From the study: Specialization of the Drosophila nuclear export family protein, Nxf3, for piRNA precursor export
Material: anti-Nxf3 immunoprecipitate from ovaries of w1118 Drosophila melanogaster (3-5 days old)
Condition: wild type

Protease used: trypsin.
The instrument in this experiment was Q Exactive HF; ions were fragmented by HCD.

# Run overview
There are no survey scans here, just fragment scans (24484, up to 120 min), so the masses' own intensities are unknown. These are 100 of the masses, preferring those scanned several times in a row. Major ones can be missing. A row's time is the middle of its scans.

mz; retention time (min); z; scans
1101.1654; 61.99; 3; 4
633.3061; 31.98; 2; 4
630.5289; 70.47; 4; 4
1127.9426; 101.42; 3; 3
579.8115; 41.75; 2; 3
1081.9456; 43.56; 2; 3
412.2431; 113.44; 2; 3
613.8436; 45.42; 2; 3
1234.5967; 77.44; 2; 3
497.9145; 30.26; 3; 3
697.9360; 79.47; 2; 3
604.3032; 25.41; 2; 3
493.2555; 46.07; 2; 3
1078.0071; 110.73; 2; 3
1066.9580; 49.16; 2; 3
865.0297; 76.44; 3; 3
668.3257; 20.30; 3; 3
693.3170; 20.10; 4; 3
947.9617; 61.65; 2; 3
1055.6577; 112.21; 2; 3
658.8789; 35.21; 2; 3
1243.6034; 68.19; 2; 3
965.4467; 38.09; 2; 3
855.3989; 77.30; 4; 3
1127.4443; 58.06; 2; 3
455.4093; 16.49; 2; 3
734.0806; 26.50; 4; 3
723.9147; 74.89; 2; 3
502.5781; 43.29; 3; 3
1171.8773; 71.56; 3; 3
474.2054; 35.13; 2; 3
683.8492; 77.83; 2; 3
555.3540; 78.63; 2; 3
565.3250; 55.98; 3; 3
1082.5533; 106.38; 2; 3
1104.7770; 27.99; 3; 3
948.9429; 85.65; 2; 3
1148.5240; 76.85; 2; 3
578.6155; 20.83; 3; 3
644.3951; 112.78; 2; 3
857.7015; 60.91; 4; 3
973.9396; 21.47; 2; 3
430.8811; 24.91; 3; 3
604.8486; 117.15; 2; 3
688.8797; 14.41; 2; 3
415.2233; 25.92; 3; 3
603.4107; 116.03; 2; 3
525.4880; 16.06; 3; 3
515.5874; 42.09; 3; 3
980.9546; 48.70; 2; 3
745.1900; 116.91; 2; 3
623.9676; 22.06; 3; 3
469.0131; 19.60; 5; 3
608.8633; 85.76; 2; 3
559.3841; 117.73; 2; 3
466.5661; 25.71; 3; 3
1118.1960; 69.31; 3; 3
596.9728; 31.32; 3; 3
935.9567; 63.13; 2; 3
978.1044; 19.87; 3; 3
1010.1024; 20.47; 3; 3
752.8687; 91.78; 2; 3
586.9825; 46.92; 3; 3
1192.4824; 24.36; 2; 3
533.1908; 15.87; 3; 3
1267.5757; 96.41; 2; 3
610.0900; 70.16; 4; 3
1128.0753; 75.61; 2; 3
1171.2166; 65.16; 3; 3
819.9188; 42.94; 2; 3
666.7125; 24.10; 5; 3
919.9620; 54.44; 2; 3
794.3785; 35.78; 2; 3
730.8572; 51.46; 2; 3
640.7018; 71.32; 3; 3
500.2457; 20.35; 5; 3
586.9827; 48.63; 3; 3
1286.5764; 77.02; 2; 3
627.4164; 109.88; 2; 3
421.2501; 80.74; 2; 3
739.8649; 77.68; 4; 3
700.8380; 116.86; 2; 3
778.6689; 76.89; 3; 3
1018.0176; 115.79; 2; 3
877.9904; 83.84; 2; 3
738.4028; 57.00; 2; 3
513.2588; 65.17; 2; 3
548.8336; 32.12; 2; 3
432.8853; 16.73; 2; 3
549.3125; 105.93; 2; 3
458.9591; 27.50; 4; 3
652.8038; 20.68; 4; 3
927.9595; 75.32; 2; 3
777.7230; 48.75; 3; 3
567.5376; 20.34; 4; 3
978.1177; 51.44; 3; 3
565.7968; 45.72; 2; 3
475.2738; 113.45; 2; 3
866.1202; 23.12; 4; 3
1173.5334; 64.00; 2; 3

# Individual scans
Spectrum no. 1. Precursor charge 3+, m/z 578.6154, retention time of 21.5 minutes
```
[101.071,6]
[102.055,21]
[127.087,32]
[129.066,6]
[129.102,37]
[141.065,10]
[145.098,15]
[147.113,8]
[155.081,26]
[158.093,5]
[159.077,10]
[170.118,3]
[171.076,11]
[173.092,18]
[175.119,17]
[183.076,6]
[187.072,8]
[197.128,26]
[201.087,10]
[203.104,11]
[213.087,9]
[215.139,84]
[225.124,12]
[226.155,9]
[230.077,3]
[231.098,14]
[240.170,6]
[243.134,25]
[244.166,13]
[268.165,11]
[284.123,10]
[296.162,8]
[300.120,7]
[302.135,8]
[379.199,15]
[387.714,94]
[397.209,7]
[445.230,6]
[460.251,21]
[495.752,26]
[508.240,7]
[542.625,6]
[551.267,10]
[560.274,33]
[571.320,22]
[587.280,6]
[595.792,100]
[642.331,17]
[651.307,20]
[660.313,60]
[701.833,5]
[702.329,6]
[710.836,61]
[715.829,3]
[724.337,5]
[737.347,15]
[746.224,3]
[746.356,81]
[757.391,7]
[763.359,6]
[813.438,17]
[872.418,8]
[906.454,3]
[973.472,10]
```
First choice: ELATEAETN[Deamidated]GTRPTSR (confidence 0.99)
Fragment assignments: 595.792 y11^2, 387.714 y7^2, 215.139 a2, 746.356 y14^2, 710.836 y13^2, 660.313 y12^2, 560.274 y10^2, 495.752 y9^2, 155.081 int(AT-H2O), 243.134 b2, 102.055 a1, 460.251 y4, 651.307 y12-H2O^2, 173.092 int(AT), 175.119 y1, 737.347 y14-H2O^2, 145.098 int(AT-CO), 379.199 y7-NH3^2, 231.098 int(TE), 225.124 b2-H2O, 203.104 int(TE-CO), 973.472 y9-NH3, 141.065 int(GT-H2O), 159.077 int(GT), 284.123 int(ATE-H2O), 551.267 y10-H2O^2, 201.087 int(EA), 213.087 int(TE-H2O), 872.418 y8-NH3, 302.135 int(ATE), 296.162 b3-H2O, 757.391 y7-NH3, 397.209 b4-H2O, 702.329 y13-NH3^2, 183.076 int(EA-H2O), 587.280 y11-NH3^2, 445.230 y8^2, 701.833 y13-H2O^2, 158.093 y1-NH3

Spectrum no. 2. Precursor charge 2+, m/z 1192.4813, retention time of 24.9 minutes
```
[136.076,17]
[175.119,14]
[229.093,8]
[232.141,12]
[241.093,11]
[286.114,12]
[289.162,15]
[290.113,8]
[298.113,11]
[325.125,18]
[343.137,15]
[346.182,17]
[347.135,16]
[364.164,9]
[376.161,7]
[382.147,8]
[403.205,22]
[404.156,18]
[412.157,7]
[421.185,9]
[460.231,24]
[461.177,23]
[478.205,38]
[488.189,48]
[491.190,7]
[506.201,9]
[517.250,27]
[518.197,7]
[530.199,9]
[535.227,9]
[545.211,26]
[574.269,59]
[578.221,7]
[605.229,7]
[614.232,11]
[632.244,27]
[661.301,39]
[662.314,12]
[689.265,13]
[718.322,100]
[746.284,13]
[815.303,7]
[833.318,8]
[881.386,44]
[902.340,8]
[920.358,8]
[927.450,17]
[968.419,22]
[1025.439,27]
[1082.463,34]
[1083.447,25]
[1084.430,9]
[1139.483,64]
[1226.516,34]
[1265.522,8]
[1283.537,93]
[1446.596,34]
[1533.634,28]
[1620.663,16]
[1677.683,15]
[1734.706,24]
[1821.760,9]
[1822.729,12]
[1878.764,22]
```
First choice: GGGGGGYGSGGSSYGSGGGSYGSGGGGGGGR (confidence 0.99)
Fragment assignments: 718.322 y10, 1283.537 y17, 1139.483 y15, 574.269 y8, 488.189 b7-H2O, 881.386 y11, 661.301 y9, 478.205 a7, 1446.596 y18, 1226.516 y16, 1082.463 y14, 1533.634 y19, 517.250 y7, 632.244 b9-H2O, 1025.439 y13, 545.211 b8-H2O, 460.231 y6, 1734.706 y22, 1878.764 y24, 968.419 y12, 403.205 y5, 325.125 b6-H2O, 136.076 imm(Y), 346.182 y4, 1620.663 y20, 289.162 y3, 1677.683 y21, 343.137 b6, 175.119 y1, 689.265 b10-H2O, 746.284 b11-H2O, 232.141 y2, 286.114 b5, 506.201 b7, 920.358 b13-H2O, 229.093 b4, 833.318 b12-H2O, 1265.522 y17-H2O

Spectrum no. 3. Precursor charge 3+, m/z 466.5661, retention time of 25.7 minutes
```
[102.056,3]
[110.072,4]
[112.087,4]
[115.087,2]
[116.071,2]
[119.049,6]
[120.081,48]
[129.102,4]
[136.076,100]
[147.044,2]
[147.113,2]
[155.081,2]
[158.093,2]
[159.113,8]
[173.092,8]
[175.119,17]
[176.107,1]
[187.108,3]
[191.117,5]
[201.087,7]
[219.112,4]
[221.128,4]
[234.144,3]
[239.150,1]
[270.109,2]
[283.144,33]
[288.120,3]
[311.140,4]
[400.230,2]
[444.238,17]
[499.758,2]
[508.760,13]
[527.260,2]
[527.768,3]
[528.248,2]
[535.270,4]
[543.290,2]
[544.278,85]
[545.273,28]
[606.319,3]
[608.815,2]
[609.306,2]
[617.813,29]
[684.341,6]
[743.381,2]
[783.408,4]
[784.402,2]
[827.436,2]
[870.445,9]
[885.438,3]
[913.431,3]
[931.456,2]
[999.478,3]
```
First choice: YFAESVRPGSER (confidence 0.99)
Fragment assignments: 136.076 imm(Y), 544.278 y10^2, 120.081 imm(F), 283.144 a2, 617.813 y11^2, 545.273 y5, 444.238 y8^2, 175.119 y1, 508.760 y9^2, 870.445 y8-NH3, 173.092 int(AE-CO), 159.113 int(SV-CO), 201.087 int(AE), 684.341 y6-NH3, 191.117 int(FA-CO), 219.112 int(FA), 535.270 y10-H2O^2, 112.087 imm(R-NH3), 783.408 y7-NH3, 311.140 b2, 187.108 int(SV), 102.056 imm(E), 288.120 int(AES), 999.478 y9-NH3, 155.081 int(PG), 270.109 int(AES-H2O), 527.260 y5-H2O, 158.093 y1-NH3, 499.758 y9-H2O^2

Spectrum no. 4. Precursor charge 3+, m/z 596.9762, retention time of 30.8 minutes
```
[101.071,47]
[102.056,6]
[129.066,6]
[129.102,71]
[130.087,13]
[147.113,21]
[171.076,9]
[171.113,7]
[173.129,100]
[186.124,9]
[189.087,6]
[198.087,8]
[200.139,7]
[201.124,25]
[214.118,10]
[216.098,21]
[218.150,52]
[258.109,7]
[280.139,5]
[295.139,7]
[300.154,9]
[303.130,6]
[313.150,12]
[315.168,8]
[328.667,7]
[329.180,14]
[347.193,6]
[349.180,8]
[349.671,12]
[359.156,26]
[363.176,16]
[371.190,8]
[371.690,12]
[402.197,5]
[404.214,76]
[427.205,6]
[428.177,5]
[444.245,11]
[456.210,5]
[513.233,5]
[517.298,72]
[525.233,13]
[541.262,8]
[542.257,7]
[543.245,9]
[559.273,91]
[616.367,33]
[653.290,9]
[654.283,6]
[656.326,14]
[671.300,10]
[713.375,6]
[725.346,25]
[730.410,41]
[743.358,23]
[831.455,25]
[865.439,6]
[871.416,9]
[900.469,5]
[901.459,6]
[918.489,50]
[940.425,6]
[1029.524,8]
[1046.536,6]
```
First choice: SLKDDPSQSTNVLGEAK (confidence 0.90)
Fragment assignments: 173.129 a2, 559.273 b5, 404.214 y4, 517.298 y5, 129.102 y1-H2O, 218.150 y2, 918.489 y9, 101.071 imm(Q), 730.410 y7, 616.367 y6, 359.156 int(KDD), 725.346 b7-H2O, 201.124 b2, 831.455 y8, 743.358 b7, 147.113 y1, 216.098 int(SQ), 363.176 b7-H2O^2, 656.326 b6, 329.180 y3-H2O, 130.087 y1-NH3, 313.150 int(PSQ), 444.245 b4, 214.118 int(NV), 871.416 b8, 300.154 int(LGE), 171.076 int(ST-H2O), 186.124 int(NV-CO), 371.190 int(LGEA), 541.262 b5-H2O, 1029.524 y10-NH3, 315.168 int(TNV), 198.087 int(SQ-H2O), 328.667 b6^2, 295.139 int(PSQ-H2O), 171.113 int(LG), 258.109 int(GEA), 200.139 y2-H2O, 303.130 int(SQS), 347.193 y3, 901.459 y9-NH3, 189.087 int(ST), 427.205 b8-H2O^2, 102.056 imm(E), 456.210 int(KDDP), 402.197 int(STNV), 428.177 int(DPSQ), 280.139 b5^2

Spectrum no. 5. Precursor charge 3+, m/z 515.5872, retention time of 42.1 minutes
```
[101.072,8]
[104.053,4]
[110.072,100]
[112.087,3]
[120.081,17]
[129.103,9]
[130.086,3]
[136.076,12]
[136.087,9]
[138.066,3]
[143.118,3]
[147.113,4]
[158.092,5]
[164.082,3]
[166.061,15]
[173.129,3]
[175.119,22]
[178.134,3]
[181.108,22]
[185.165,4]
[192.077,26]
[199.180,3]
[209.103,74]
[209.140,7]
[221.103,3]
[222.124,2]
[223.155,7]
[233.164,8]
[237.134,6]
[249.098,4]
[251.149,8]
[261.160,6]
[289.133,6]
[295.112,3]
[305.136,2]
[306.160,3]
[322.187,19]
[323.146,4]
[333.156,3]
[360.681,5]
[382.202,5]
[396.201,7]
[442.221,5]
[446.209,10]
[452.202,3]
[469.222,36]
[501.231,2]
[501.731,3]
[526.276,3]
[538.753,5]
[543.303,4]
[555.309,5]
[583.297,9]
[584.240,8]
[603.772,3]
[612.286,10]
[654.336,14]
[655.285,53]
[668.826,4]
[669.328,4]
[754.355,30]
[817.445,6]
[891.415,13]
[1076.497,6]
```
First choice: AHIFGQHVADYMR (confidence 0.99)
Fragment assignments: 110.072 imm(H), 209.103 b2, 655.285 y5, 469.222 y3, 754.355 y6, 175.119 y1, 181.108 a2, 322.187 b3, 120.081 imm(F), 654.336 b6, 891.415 y7, 136.076 imm(Y), 446.209 y7^2, 612.286 y10^2, 251.149 int(HI), 233.164 int(IF-CO), 101.072 imm(Q), 396.201 b7^2, 223.155 int(HI-CO), 209.140 int(HV-CO), 289.133 y2-NH3, 1076.497 y9, 261.160 int(IF), 237.134 int(HV), 538.753 y9^2, 158.092 y1-NH3, 323.146 int(GQH), 104.053 imm(M), 669.328 y11^2 iso1, 668.826 y11^2, 306.160 y2, 603.772 y10-NH3^2, 112.087 imm(R-NH3), 501.731 y8-NH3^2, 295.112 int(YM), 333.156 int(FGQ), 526.276 b5, 501.231 y8-H2O^2

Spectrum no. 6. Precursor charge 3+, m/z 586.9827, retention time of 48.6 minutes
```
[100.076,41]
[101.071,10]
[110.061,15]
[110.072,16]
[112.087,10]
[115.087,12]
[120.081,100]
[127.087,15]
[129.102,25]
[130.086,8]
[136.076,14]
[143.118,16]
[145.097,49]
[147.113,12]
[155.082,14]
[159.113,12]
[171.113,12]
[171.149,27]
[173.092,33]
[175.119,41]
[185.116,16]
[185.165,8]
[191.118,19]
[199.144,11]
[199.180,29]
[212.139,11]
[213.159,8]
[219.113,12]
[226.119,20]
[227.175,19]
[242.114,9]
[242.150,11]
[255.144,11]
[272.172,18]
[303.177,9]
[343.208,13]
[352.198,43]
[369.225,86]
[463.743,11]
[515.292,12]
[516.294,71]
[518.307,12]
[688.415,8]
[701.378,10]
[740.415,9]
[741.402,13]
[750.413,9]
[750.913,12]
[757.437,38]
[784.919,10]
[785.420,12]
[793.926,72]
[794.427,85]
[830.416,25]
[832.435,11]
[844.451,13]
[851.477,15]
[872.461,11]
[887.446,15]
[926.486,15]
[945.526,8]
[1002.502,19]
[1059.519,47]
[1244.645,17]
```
First choice: ATSVRPQFDGLAFPPR (confidence 0.99)
Fragment assignments: 120.081 imm(F), 369.225 y3, 794.427 y14^2 iso1, 793.926 y14^2, 516.294 y4, 145.097 a2, 1059.519 b10, 352.198 y3-NH3, 175.119 y1, 757.437 y7, 173.092 b2, 226.119 int(PQ), 191.118 int(AF-CO), 1002.502 b9, 272.172 y2, 1244.645 y11, 143.118 int(GL-CO), 185.116 y3^2, 155.082 b2-H2O, 844.451 y15^2, 741.402 y13-H2O^2, 343.208 int(SVR), 515.292 b5, 171.113 int(GL), 785.420 y14-NH3^2, 750.913 y13^2 iso1, 219.113 int(AF), 242.150 int(GLA), 255.144 y2-NH3, 872.461 y8, 784.919 y14-H2O^2, 112.087 imm(R-NH3), 101.071 imm(Q), 242.114 b3-H2O, 750.413 y13^2

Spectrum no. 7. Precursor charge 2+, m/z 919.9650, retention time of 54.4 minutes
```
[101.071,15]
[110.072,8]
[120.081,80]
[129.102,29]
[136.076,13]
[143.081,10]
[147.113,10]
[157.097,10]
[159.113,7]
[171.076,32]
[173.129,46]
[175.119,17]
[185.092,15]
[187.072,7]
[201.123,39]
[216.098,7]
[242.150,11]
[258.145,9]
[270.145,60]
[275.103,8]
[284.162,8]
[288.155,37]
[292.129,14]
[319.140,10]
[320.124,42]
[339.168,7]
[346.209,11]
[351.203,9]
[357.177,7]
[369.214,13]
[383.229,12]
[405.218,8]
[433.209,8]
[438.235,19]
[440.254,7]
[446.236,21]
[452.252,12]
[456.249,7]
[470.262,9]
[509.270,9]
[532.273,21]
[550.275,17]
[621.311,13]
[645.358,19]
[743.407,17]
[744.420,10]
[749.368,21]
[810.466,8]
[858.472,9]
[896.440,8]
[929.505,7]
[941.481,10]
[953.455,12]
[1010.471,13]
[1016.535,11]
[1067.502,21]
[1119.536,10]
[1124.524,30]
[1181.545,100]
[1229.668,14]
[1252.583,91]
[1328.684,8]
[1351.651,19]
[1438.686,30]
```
First choice: SISISVAGGGGGFGAAGGFGGR (confidence 0.99)
Fragment assignments: 1181.545 y15, 1252.583 y16, 120.081 imm(F), 270.145 b3-H2O, 173.129 a2, 201.123 b2, 288.155 b3, 1438.686 y18, 1124.524 y14, 749.368 y9, 1067.502 y13, 1351.651 y17, 550.275 y6, 175.119 y1, 621.311 y7, 383.229 b4-H2O, 953.455 y11, 143.081 int(AA), 319.140 int(GGGF), 470.262 b5-H2O, 258.145 int(SVA), 896.440 y10

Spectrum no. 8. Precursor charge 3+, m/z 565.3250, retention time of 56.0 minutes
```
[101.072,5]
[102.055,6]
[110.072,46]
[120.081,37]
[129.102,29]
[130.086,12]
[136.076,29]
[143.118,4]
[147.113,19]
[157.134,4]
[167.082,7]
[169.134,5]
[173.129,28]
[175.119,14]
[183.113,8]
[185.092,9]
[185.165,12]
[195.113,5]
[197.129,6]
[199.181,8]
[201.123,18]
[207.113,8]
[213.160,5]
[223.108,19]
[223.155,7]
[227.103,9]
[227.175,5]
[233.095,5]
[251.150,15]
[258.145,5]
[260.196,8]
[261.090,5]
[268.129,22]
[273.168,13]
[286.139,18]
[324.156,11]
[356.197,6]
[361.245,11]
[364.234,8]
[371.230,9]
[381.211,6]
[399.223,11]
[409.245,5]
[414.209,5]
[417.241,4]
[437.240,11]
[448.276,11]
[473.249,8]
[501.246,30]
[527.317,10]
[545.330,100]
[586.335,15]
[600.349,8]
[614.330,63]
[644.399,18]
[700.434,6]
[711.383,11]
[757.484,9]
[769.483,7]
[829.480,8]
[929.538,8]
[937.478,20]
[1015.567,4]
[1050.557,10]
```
First choice: SYLHLPPEIVPSTLK (confidence 0.98)
Fragment assignments: 545.330 y5, 614.330 b5, 110.072 imm(H), 501.246 b4, 129.102 y1-H2O, 136.076 imm(Y), 268.129 int(PST-H2O), 937.478 b8, 147.113 y1, 223.108 a2, 286.139 int(PST), 644.399 y6, 251.150 int(LH), 586.335 a5, 273.168 y5^2, 130.086 y1-NH3, 185.165 int(IV-CO), 399.223 int(PSTL), 437.240 int(LPPE), 711.383 b6, 361.245 y3, 448.276 y4, 324.156 int(PPE), 527.317 y5-H2O, 1050.557 b9, 757.484 y7, 227.103 int(PE), 185.092 int(PS), 364.234 int(LHL), 260.196 y2, 473.249 a4, 167.082 int(PS-H2O), 223.155 int(LH-CO), 356.197 b6^2, 102.055 imm(E), 197.129 int(VP), 213.160 int(IV), 233.095 b2-H2O, 195.113 int(PP), 169.134 int(VP-CO)

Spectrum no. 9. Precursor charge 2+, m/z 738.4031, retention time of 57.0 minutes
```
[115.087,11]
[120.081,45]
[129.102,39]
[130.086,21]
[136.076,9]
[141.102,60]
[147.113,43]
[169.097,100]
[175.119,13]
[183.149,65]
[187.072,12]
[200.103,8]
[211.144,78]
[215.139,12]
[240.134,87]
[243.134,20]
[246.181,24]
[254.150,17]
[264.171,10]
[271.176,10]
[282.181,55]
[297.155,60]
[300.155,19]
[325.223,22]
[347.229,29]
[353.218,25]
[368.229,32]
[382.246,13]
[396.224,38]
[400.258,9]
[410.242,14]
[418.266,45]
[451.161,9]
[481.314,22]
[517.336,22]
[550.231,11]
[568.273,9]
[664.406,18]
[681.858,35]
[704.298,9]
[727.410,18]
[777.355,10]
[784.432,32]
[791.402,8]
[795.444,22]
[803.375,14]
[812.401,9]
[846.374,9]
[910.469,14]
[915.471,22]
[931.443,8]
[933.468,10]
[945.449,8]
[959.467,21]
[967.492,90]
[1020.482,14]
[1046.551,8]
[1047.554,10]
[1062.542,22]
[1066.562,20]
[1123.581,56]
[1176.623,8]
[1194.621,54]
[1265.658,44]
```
First choice: LPAAGVGDMFVATVK (confidence 0.99)
Fragment assignments: 169.097 int(PA), 967.492 y9, 240.134 int(PAA), 211.144 b2, 183.149 a2, 141.102 int(PA-CO), 297.155 int(PAAG), 1123.581 y11, 282.181 b3, 1194.621 y12, 418.266 y4, 120.081 imm(F), 1265.658 y13, 147.113 y1, 129.102 y1-H2O, 396.224 int(PAAGV), 681.858 y14^2, 347.229 y3, 353.218 b4, 246.181 y2, 325.223 a4, 517.336 y5, 795.444 y7, 130.086 y1-NH3, 959.467 b10, 1066.562 y10, 664.406 y6, 410.242 b5, 910.469 y8, 382.246 a5, 264.171 b3-H2O, 812.401 b9, 451.161 int(GDMF), 400.258 y4-H2O, 200.103 int(AAG)

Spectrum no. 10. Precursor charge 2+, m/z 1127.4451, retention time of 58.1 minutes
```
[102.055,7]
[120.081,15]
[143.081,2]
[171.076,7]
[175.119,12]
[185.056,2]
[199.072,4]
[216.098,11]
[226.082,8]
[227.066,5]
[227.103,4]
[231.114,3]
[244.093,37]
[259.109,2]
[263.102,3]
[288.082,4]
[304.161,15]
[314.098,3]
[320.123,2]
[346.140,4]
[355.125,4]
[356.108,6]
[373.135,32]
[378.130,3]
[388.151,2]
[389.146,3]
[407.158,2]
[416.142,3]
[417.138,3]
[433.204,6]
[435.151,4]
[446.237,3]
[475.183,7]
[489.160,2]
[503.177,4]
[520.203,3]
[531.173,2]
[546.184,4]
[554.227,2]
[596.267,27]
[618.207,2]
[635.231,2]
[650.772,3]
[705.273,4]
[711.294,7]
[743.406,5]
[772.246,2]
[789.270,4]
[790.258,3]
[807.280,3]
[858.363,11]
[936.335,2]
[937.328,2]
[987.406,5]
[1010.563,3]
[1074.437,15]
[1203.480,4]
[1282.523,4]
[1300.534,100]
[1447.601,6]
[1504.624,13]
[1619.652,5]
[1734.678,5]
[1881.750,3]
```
First choice: NEEFDDGFPESEFDYEER (confidence 0.99)
Fragment assignments: 1300.534 y10, 244.093 b2, 373.135 b3, 596.267 y4, 120.081 imm(F), 1074.437 y8, 304.161 y2, 1504.624 y12, 175.119 y1, 216.098 a2, 858.363 y6, 226.082 b2-H2O, 711.294 y5, 102.055 imm(E), 356.108 b3-NH3, 433.204 y3, 1447.601 y11, 1619.652 y13, 987.406 y7, 1734.678 y14, 227.066 b2-NH3, 1203.480 y9, 1282.523 y10-H2O, 355.125 b3-H2O, 288.082 int(DDG), 435.151 int(FDDG), 227.103 int(PE), 705.273 int(PESEFD), 503.177 b4-NH3, 789.270 b7-H2O, 790.258 b7-NH3, 520.203 b4, 1881.750 y15, 807.280 b7, 263.102 int(FD), 378.130 int(FDD), 650.772 y10^2, 937.328 b8-NH3, 635.231 b5, 936.335 b8-H2O, 618.207 b5-NH3, 320.123 int(DGF)

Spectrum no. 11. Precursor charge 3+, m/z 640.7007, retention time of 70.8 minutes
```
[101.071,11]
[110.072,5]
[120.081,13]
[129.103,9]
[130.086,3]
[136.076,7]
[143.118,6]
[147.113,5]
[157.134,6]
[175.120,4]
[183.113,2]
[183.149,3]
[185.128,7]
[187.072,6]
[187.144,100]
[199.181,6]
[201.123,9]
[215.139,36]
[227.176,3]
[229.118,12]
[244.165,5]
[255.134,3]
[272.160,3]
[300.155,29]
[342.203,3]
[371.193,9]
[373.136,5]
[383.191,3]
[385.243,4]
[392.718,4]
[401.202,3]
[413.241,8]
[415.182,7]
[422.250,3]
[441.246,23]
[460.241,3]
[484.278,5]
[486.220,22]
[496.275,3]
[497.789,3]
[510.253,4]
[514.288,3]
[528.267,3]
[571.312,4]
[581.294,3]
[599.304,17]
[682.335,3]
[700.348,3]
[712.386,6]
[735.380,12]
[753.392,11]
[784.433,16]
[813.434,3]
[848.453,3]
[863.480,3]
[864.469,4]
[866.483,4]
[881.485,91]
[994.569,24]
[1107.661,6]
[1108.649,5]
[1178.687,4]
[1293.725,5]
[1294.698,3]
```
First choice: TLIDALDAILPPARPTDK (confidence 0.99)
Fragment assignments: 187.144 a2, 881.485 y8, 215.139 b2, 300.155 int(IDA), 994.569 y9, 441.246 y8^2, 784.433 y7, 229.118 int(ID), 129.103 y1-H2O, 371.193 int(ALDA), 201.123 int(ID-CO), 413.241 int(LIDA), 415.182 int(DALD), 185.128 int(AL), 199.181 int(LI-CO), 157.134 int(AL-CO), 187.072 int(DA), 1107.661 y10, 1293.725 y12, 147.113 y1, 392.718 y7^2, 1178.687 y11, 863.480 y8-H2O, 496.275 b5-H2O, 460.241 y4, 514.288 b5, 227.176 int(LI), 342.203 int(LID), 497.789 y9^2, 813.434 b8, 130.086 y1-NH3, 422.250 int(PPAR)

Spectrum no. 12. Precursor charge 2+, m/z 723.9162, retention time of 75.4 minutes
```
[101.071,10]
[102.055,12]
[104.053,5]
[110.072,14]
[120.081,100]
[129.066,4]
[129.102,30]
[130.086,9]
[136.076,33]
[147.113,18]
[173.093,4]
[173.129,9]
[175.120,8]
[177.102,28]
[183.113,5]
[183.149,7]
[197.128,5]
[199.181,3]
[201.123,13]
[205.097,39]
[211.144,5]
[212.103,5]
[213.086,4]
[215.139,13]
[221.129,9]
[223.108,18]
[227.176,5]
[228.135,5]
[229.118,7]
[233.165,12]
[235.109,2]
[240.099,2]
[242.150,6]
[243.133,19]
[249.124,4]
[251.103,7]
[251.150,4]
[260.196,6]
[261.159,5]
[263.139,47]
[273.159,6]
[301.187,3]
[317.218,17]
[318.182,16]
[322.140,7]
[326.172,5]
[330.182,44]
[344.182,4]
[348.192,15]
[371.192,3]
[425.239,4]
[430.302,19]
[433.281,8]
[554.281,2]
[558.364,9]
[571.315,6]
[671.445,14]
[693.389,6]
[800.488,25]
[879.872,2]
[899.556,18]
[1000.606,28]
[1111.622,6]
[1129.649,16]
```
First choice: GFLETVELQIGLK (confidence 0.99)
Fragment assignments: 120.081 imm(F), 205.097 b2, 129.102 y1-H2O, 1000.606 y9, 177.102 a2, 800.488 y7, 430.302 y4, 243.133 int(LE), 147.113 y1, 899.556 y8, 317.218 y3, 318.182 b3, 1129.649 y10, 671.445 y6, 215.139 int(LE-CO), 201.123 int(TV), 102.055 imm(E), 233.165 int(FL-CO), 101.071 imm(Q), 173.129 int(TV-CO), 558.364 y5, 130.086 y1-NH3, 229.118 int(VE), 242.150 int(LQ), 260.196 y2, 326.172 int(LET-H2O), 261.159 int(FL), 183.113 int(TV-H2O), 344.182 int(LET), 371.192 int(ELQ)

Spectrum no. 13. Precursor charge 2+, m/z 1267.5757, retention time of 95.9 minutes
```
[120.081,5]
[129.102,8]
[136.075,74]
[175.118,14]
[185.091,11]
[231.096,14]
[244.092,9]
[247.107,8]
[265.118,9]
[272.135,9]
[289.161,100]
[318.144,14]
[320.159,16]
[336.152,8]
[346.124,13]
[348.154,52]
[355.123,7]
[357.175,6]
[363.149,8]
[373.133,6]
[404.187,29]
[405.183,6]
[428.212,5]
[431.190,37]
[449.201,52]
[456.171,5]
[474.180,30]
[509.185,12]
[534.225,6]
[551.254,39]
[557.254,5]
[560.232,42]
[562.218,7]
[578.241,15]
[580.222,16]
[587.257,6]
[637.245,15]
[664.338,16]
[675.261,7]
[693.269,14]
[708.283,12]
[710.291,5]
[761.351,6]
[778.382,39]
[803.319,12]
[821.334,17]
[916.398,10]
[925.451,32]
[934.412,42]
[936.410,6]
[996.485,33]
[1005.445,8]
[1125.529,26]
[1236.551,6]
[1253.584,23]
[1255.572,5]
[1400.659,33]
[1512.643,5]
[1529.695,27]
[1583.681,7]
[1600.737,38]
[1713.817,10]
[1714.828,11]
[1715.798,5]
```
First choice: [Acetyl]-AAYTEDQLAEFQEAFNLFDNR (confidence 0.99)
Fragment assignments: 289.161 y2, 136.075 imm(Y), 348.154 b3, 449.201 b4, 560.232 b5-H2O, 934.412 b8, 778.382 y6, 551.254 y4, 1600.737 y13, 431.190 b4-H2O, 996.485 y8, 1400.659 y11, 925.451 y7, 474.180 int(TEDQ), 404.187 y3, 1529.695 y12, 1125.529 y9, 1253.584 y10, 821.334 b7, 664.338 y5, 320.159 a3, 578.241 b5, 175.118 y1, 231.096 int(TE), 693.269 b6, 318.144 int(AYT-H2O), 346.124 int(TED), 803.319 b7-H2O, 509.185 int(YTED), 1714.828 y14 iso1, 185.091 b2, 1713.817 y14, 916.398 b8-H2O, 272.135 y2-NH3, 265.118 int(YT), 244.092 int(DQ), 336.152 int(AYT), 247.107 int(YT-H2O), 1005.445 b9, 675.261 b6-H2O, 355.123 int(EDQ-H2O), 373.133 int(EDQ), 1236.551 y10-NH3, 534.225 y4-NH3, 357.175 int(DQL), 761.351 y6-NH3, 120.081 imm(F), 428.212 int(DQLA)

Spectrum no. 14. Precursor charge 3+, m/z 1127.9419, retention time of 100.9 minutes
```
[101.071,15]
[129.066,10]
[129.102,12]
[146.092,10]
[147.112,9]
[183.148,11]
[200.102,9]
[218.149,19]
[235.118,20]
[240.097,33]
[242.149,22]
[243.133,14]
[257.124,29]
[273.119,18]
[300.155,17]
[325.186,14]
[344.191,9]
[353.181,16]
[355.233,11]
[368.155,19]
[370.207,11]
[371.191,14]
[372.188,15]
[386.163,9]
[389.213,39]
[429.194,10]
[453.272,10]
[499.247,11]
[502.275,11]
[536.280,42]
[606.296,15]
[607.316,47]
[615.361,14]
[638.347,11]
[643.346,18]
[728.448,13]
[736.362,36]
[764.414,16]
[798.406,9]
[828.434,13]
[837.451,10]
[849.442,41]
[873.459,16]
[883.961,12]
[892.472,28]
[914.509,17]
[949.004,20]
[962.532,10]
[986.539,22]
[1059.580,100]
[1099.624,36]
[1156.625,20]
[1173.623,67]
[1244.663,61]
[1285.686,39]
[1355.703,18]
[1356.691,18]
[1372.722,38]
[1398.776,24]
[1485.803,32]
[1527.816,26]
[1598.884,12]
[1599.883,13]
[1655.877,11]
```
First choice: GSGAVPHPAVLIGELEQQLLQANPILEAFGNAK (confidence 0.99)
Fragment assignments: 1059.580 y10, 1173.623 y11, 1244.663 y12, 607.316 y6, 536.280 y5, 849.442 y8, 1285.686 b14, 389.213 y4, 1372.722 y13, 1099.624 b12, 736.362 y7, 1485.803 y14, 257.124 int(QQ), 892.472 b18^2, 1527.816 b16, 1398.776 b15, 242.149 int(QL), 986.539 b11, 949.004 b19^2, 235.118 int(PH), 218.149 y2, 368.155 int(EQQ-H2O), 273.119 b4, 643.346 b14^2, 1355.703 y13-NH3, 300.155 int(IGE), 353.181 int(LEQ-H2O), 873.459 b10, 764.414 b16^2, 101.071 imm(Q), 372.188 b5, 606.296 b7, 243.133 int(EL), 325.186 int(NPI), 615.361 int(PHPAVL), 371.191 int(LEQ), 1599.883 y15 iso1, 828.434 b17^2, 1598.884 y15, 129.102 y1-H2O, 883.961 b18-NH3^2, 1655.877 b17, 355.233 int(QLL), 370.207 int(QQL), 499.247 int(LEQQ), 502.275 int(PHPAV), 453.272 int(PILE), 429.194 int(GELE), 962.532 y9, 129.066 int(GA), 147.112 y1, 386.163 int(EQQ), 200.102 int(QA), 344.191 a5

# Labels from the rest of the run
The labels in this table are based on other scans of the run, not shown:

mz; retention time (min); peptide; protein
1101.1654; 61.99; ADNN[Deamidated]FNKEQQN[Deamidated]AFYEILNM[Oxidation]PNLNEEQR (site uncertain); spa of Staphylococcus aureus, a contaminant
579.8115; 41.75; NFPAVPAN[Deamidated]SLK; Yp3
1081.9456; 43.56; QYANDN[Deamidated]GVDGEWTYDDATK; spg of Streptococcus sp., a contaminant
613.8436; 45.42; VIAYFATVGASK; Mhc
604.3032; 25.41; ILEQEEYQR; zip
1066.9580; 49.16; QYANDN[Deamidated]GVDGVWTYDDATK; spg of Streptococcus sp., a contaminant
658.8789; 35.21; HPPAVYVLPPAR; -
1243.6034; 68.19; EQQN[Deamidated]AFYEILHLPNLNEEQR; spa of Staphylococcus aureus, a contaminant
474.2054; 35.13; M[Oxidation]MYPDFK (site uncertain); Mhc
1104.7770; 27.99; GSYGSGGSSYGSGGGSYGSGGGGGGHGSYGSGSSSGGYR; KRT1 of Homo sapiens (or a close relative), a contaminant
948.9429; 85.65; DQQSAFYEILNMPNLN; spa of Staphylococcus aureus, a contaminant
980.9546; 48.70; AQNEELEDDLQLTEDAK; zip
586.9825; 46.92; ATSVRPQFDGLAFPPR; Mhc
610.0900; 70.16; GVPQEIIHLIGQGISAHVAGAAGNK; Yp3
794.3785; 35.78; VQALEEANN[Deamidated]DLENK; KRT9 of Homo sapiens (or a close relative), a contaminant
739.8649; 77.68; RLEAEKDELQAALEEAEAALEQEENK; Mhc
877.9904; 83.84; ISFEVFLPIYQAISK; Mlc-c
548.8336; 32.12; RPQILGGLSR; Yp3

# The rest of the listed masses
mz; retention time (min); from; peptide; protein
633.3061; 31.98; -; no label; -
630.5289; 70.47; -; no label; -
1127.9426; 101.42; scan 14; GSGAVPHPAVLIGELEQQLLQANPILEAFGNAK; a variant or close relative of zip
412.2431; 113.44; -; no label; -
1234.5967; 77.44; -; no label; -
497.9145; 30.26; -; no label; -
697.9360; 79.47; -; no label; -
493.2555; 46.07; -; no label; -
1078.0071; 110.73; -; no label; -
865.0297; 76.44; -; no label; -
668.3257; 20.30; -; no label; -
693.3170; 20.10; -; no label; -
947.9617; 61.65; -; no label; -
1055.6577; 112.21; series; likely a PEG-type polymer or detergent, in a series 44.026 Da apart in neutral mass; -
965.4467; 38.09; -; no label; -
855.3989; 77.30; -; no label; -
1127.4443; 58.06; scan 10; NEEFDDGFPESEFDYEER; Vml
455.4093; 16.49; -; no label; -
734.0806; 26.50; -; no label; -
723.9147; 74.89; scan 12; GFLETVELQIGLK; RpL10Ab
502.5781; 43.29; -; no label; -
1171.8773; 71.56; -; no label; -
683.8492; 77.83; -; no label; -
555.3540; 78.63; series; likely a PEG-type polymer or detergent, in a series 44.026 Da apart in neutral mass; -
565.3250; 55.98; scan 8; SYLHLPPEIVPSTLK; RpS10b
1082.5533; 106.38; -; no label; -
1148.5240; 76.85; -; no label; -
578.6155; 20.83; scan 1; ELATEAETN[Deamidated]GTRPTSR; CG4951
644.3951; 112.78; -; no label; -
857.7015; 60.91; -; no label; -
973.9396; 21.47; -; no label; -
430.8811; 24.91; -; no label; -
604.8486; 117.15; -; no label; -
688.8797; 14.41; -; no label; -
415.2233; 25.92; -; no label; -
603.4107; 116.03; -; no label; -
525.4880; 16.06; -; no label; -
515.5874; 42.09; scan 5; AHIFGQHVADYMR; RpL5
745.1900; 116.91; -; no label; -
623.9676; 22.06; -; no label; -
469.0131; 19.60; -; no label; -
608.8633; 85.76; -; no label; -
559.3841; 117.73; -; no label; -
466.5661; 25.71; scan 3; YFAESVRPGSER; Yp3
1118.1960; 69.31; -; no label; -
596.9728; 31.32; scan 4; SLKDDPSQSTNVLGEAK; spa of Staphylococcus aureus, a contaminant
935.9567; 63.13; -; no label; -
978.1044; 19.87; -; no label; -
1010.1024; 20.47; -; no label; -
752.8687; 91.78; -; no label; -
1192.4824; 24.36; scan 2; GGGGGGYGSGGSSYGSGGGSYGSGGGGGGGR; KRT1 of Homo sapiens (or a close relative), a contaminant
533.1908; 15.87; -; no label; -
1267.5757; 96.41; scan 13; [Acetyl]-AAYTEDQLAEFQEAFNLFDNR; Mlc-c
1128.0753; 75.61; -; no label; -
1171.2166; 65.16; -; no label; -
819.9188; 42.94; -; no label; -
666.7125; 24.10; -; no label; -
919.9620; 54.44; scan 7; SISISVAGGGGGFGAAGGFGGR; KRT2 of Homo sapiens (or a close relative), a contaminant
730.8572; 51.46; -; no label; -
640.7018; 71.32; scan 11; TLIDALDAILPPARPTDK; eEF1alpha1
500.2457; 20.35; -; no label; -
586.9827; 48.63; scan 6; ATSVRPQFDGLAFPPR; Mhc
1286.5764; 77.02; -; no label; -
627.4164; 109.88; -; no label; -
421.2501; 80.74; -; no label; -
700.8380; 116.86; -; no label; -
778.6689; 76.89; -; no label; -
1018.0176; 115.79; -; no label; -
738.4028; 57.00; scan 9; LPAAGVGDMFVATVK; RpL23
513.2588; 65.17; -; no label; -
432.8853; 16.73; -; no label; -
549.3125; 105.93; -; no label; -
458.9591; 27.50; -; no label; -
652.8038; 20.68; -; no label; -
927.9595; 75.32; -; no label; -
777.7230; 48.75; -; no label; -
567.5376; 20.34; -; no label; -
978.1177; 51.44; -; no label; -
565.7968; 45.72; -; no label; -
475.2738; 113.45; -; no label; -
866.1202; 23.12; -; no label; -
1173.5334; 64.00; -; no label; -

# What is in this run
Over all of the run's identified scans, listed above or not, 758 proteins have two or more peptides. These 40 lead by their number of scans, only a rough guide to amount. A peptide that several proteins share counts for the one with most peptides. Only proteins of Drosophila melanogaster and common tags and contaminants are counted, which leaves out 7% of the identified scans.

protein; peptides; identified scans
Myosin heavy chain, non-muscle (zip, Q99323); 181; 365
Immunoglobulin G-binding protein A (spa, P38507, Staphylococcus aureus), a common contaminant; 108; 356
Myosin heavy chain, muscle (Mhc, P05661); 93; 158
Vitellogenin-3 (Yp3, P06607); 56; 115
Keratin, type I cytoskeletal 10 (KRT10, P13645, Homo sapiens), a common contaminant; 42; 100
Keratin, type II cytoskeletal 1 (KRT1, P04264, Homo sapiens), a common contaminant; 46; 96
Keratin, type I cytoskeletal 9 (KRT9, P35527, Homo sapiens), a common contaminant; 42; 91
Apolipophorins (apolpp, Q9V496); 67; 73
Immunoglobulin G-binding protein G (spg, P06654, Streptococcus sp.), a common contaminant; 29; 72
Actin-5C (Act5C, P10987) (or a close relative); 38; 61
Keratin, type II cytoskeletal 2 epidermal (KRT2, P35908, Homo sapiens), a common contaminant; 41; 56
Heat shock 70 kDa protein cognate 4 (Hsc70-4, P11147); 30; 52
Streptavidin (P22629, Streptomyces avidinii), a common contaminant; 3; 52
Tubulin beta-1 chain (betaTub56D, Q24560); 34; 48
Clathrin heavy chain (Chc, P29742); 36; 46
LD14924p (Nxf3, Q8IQK4); 31; 39
Large ribosomal subunit protein uL4 (RpL4, P09180); 27; 39
Boundary element associated factor (BEAF-32, Q94513); 23; 39
Multifunctional protein r (r, P05990); 37; 38
Defective chorion protein, FC177 isoform (dec, P18171); 28; 38
Polyadenylate-binding protein (pAbp, P21187); 28; 37
ATP-dependent RNA helicase bel (bel, Q9VHP0); 24; 37
BRWD3 (BRWD3, Q9VC96); 35; 36
ATP-dependent RNA helicase me31b (me31B, P23128); 26; 36
Putative helicase Ski2 (tst, Q9BI21); 30; 34
ATP synthase subunit beta, mitochondrial (ATPsynbeta, Q05825); 26; 33
Eukaryotic initiation factor 4A (eIF4A, Q02748); 23; 33
Elongation factor 1-alpha 1 (eEF1alpha1, P08736); 21; 32
Flotillin-2 (Flo2, O61492); 22; 31
Eukaryotic translation initiation factor 4G1, isoform B (eIF4G1, A8DZ29); 29; 30
Histone H2B (His2B, P02283); 9; 30
Tripeptidyl-peptidase 2 (TppII, Q9V6K1); 29; 29
Staphylococcal nuclease domain-containing protein 1 (Tudor-SN, Q9W0S7); 27; 29
Fatty acid synthase (FASN1, B7Z001); 27; 29
EG:133E12.4 protein (east, O46048); 27; 29
Uncharacterized protein, isoform C (Dmel\CG30122, E1JGL8); 22; 29
Histone H4 (His4, P84040); 13; 29
Flotillin-1 (Flo1, O61491); 17; 28
Tubulin alpha-3 chain (alphaTub84D, P06605) (or a close relative); 20; 27
Dodeca-satellite-binding protein 1, isoform A (Dp1, Q7KN75); 24; 26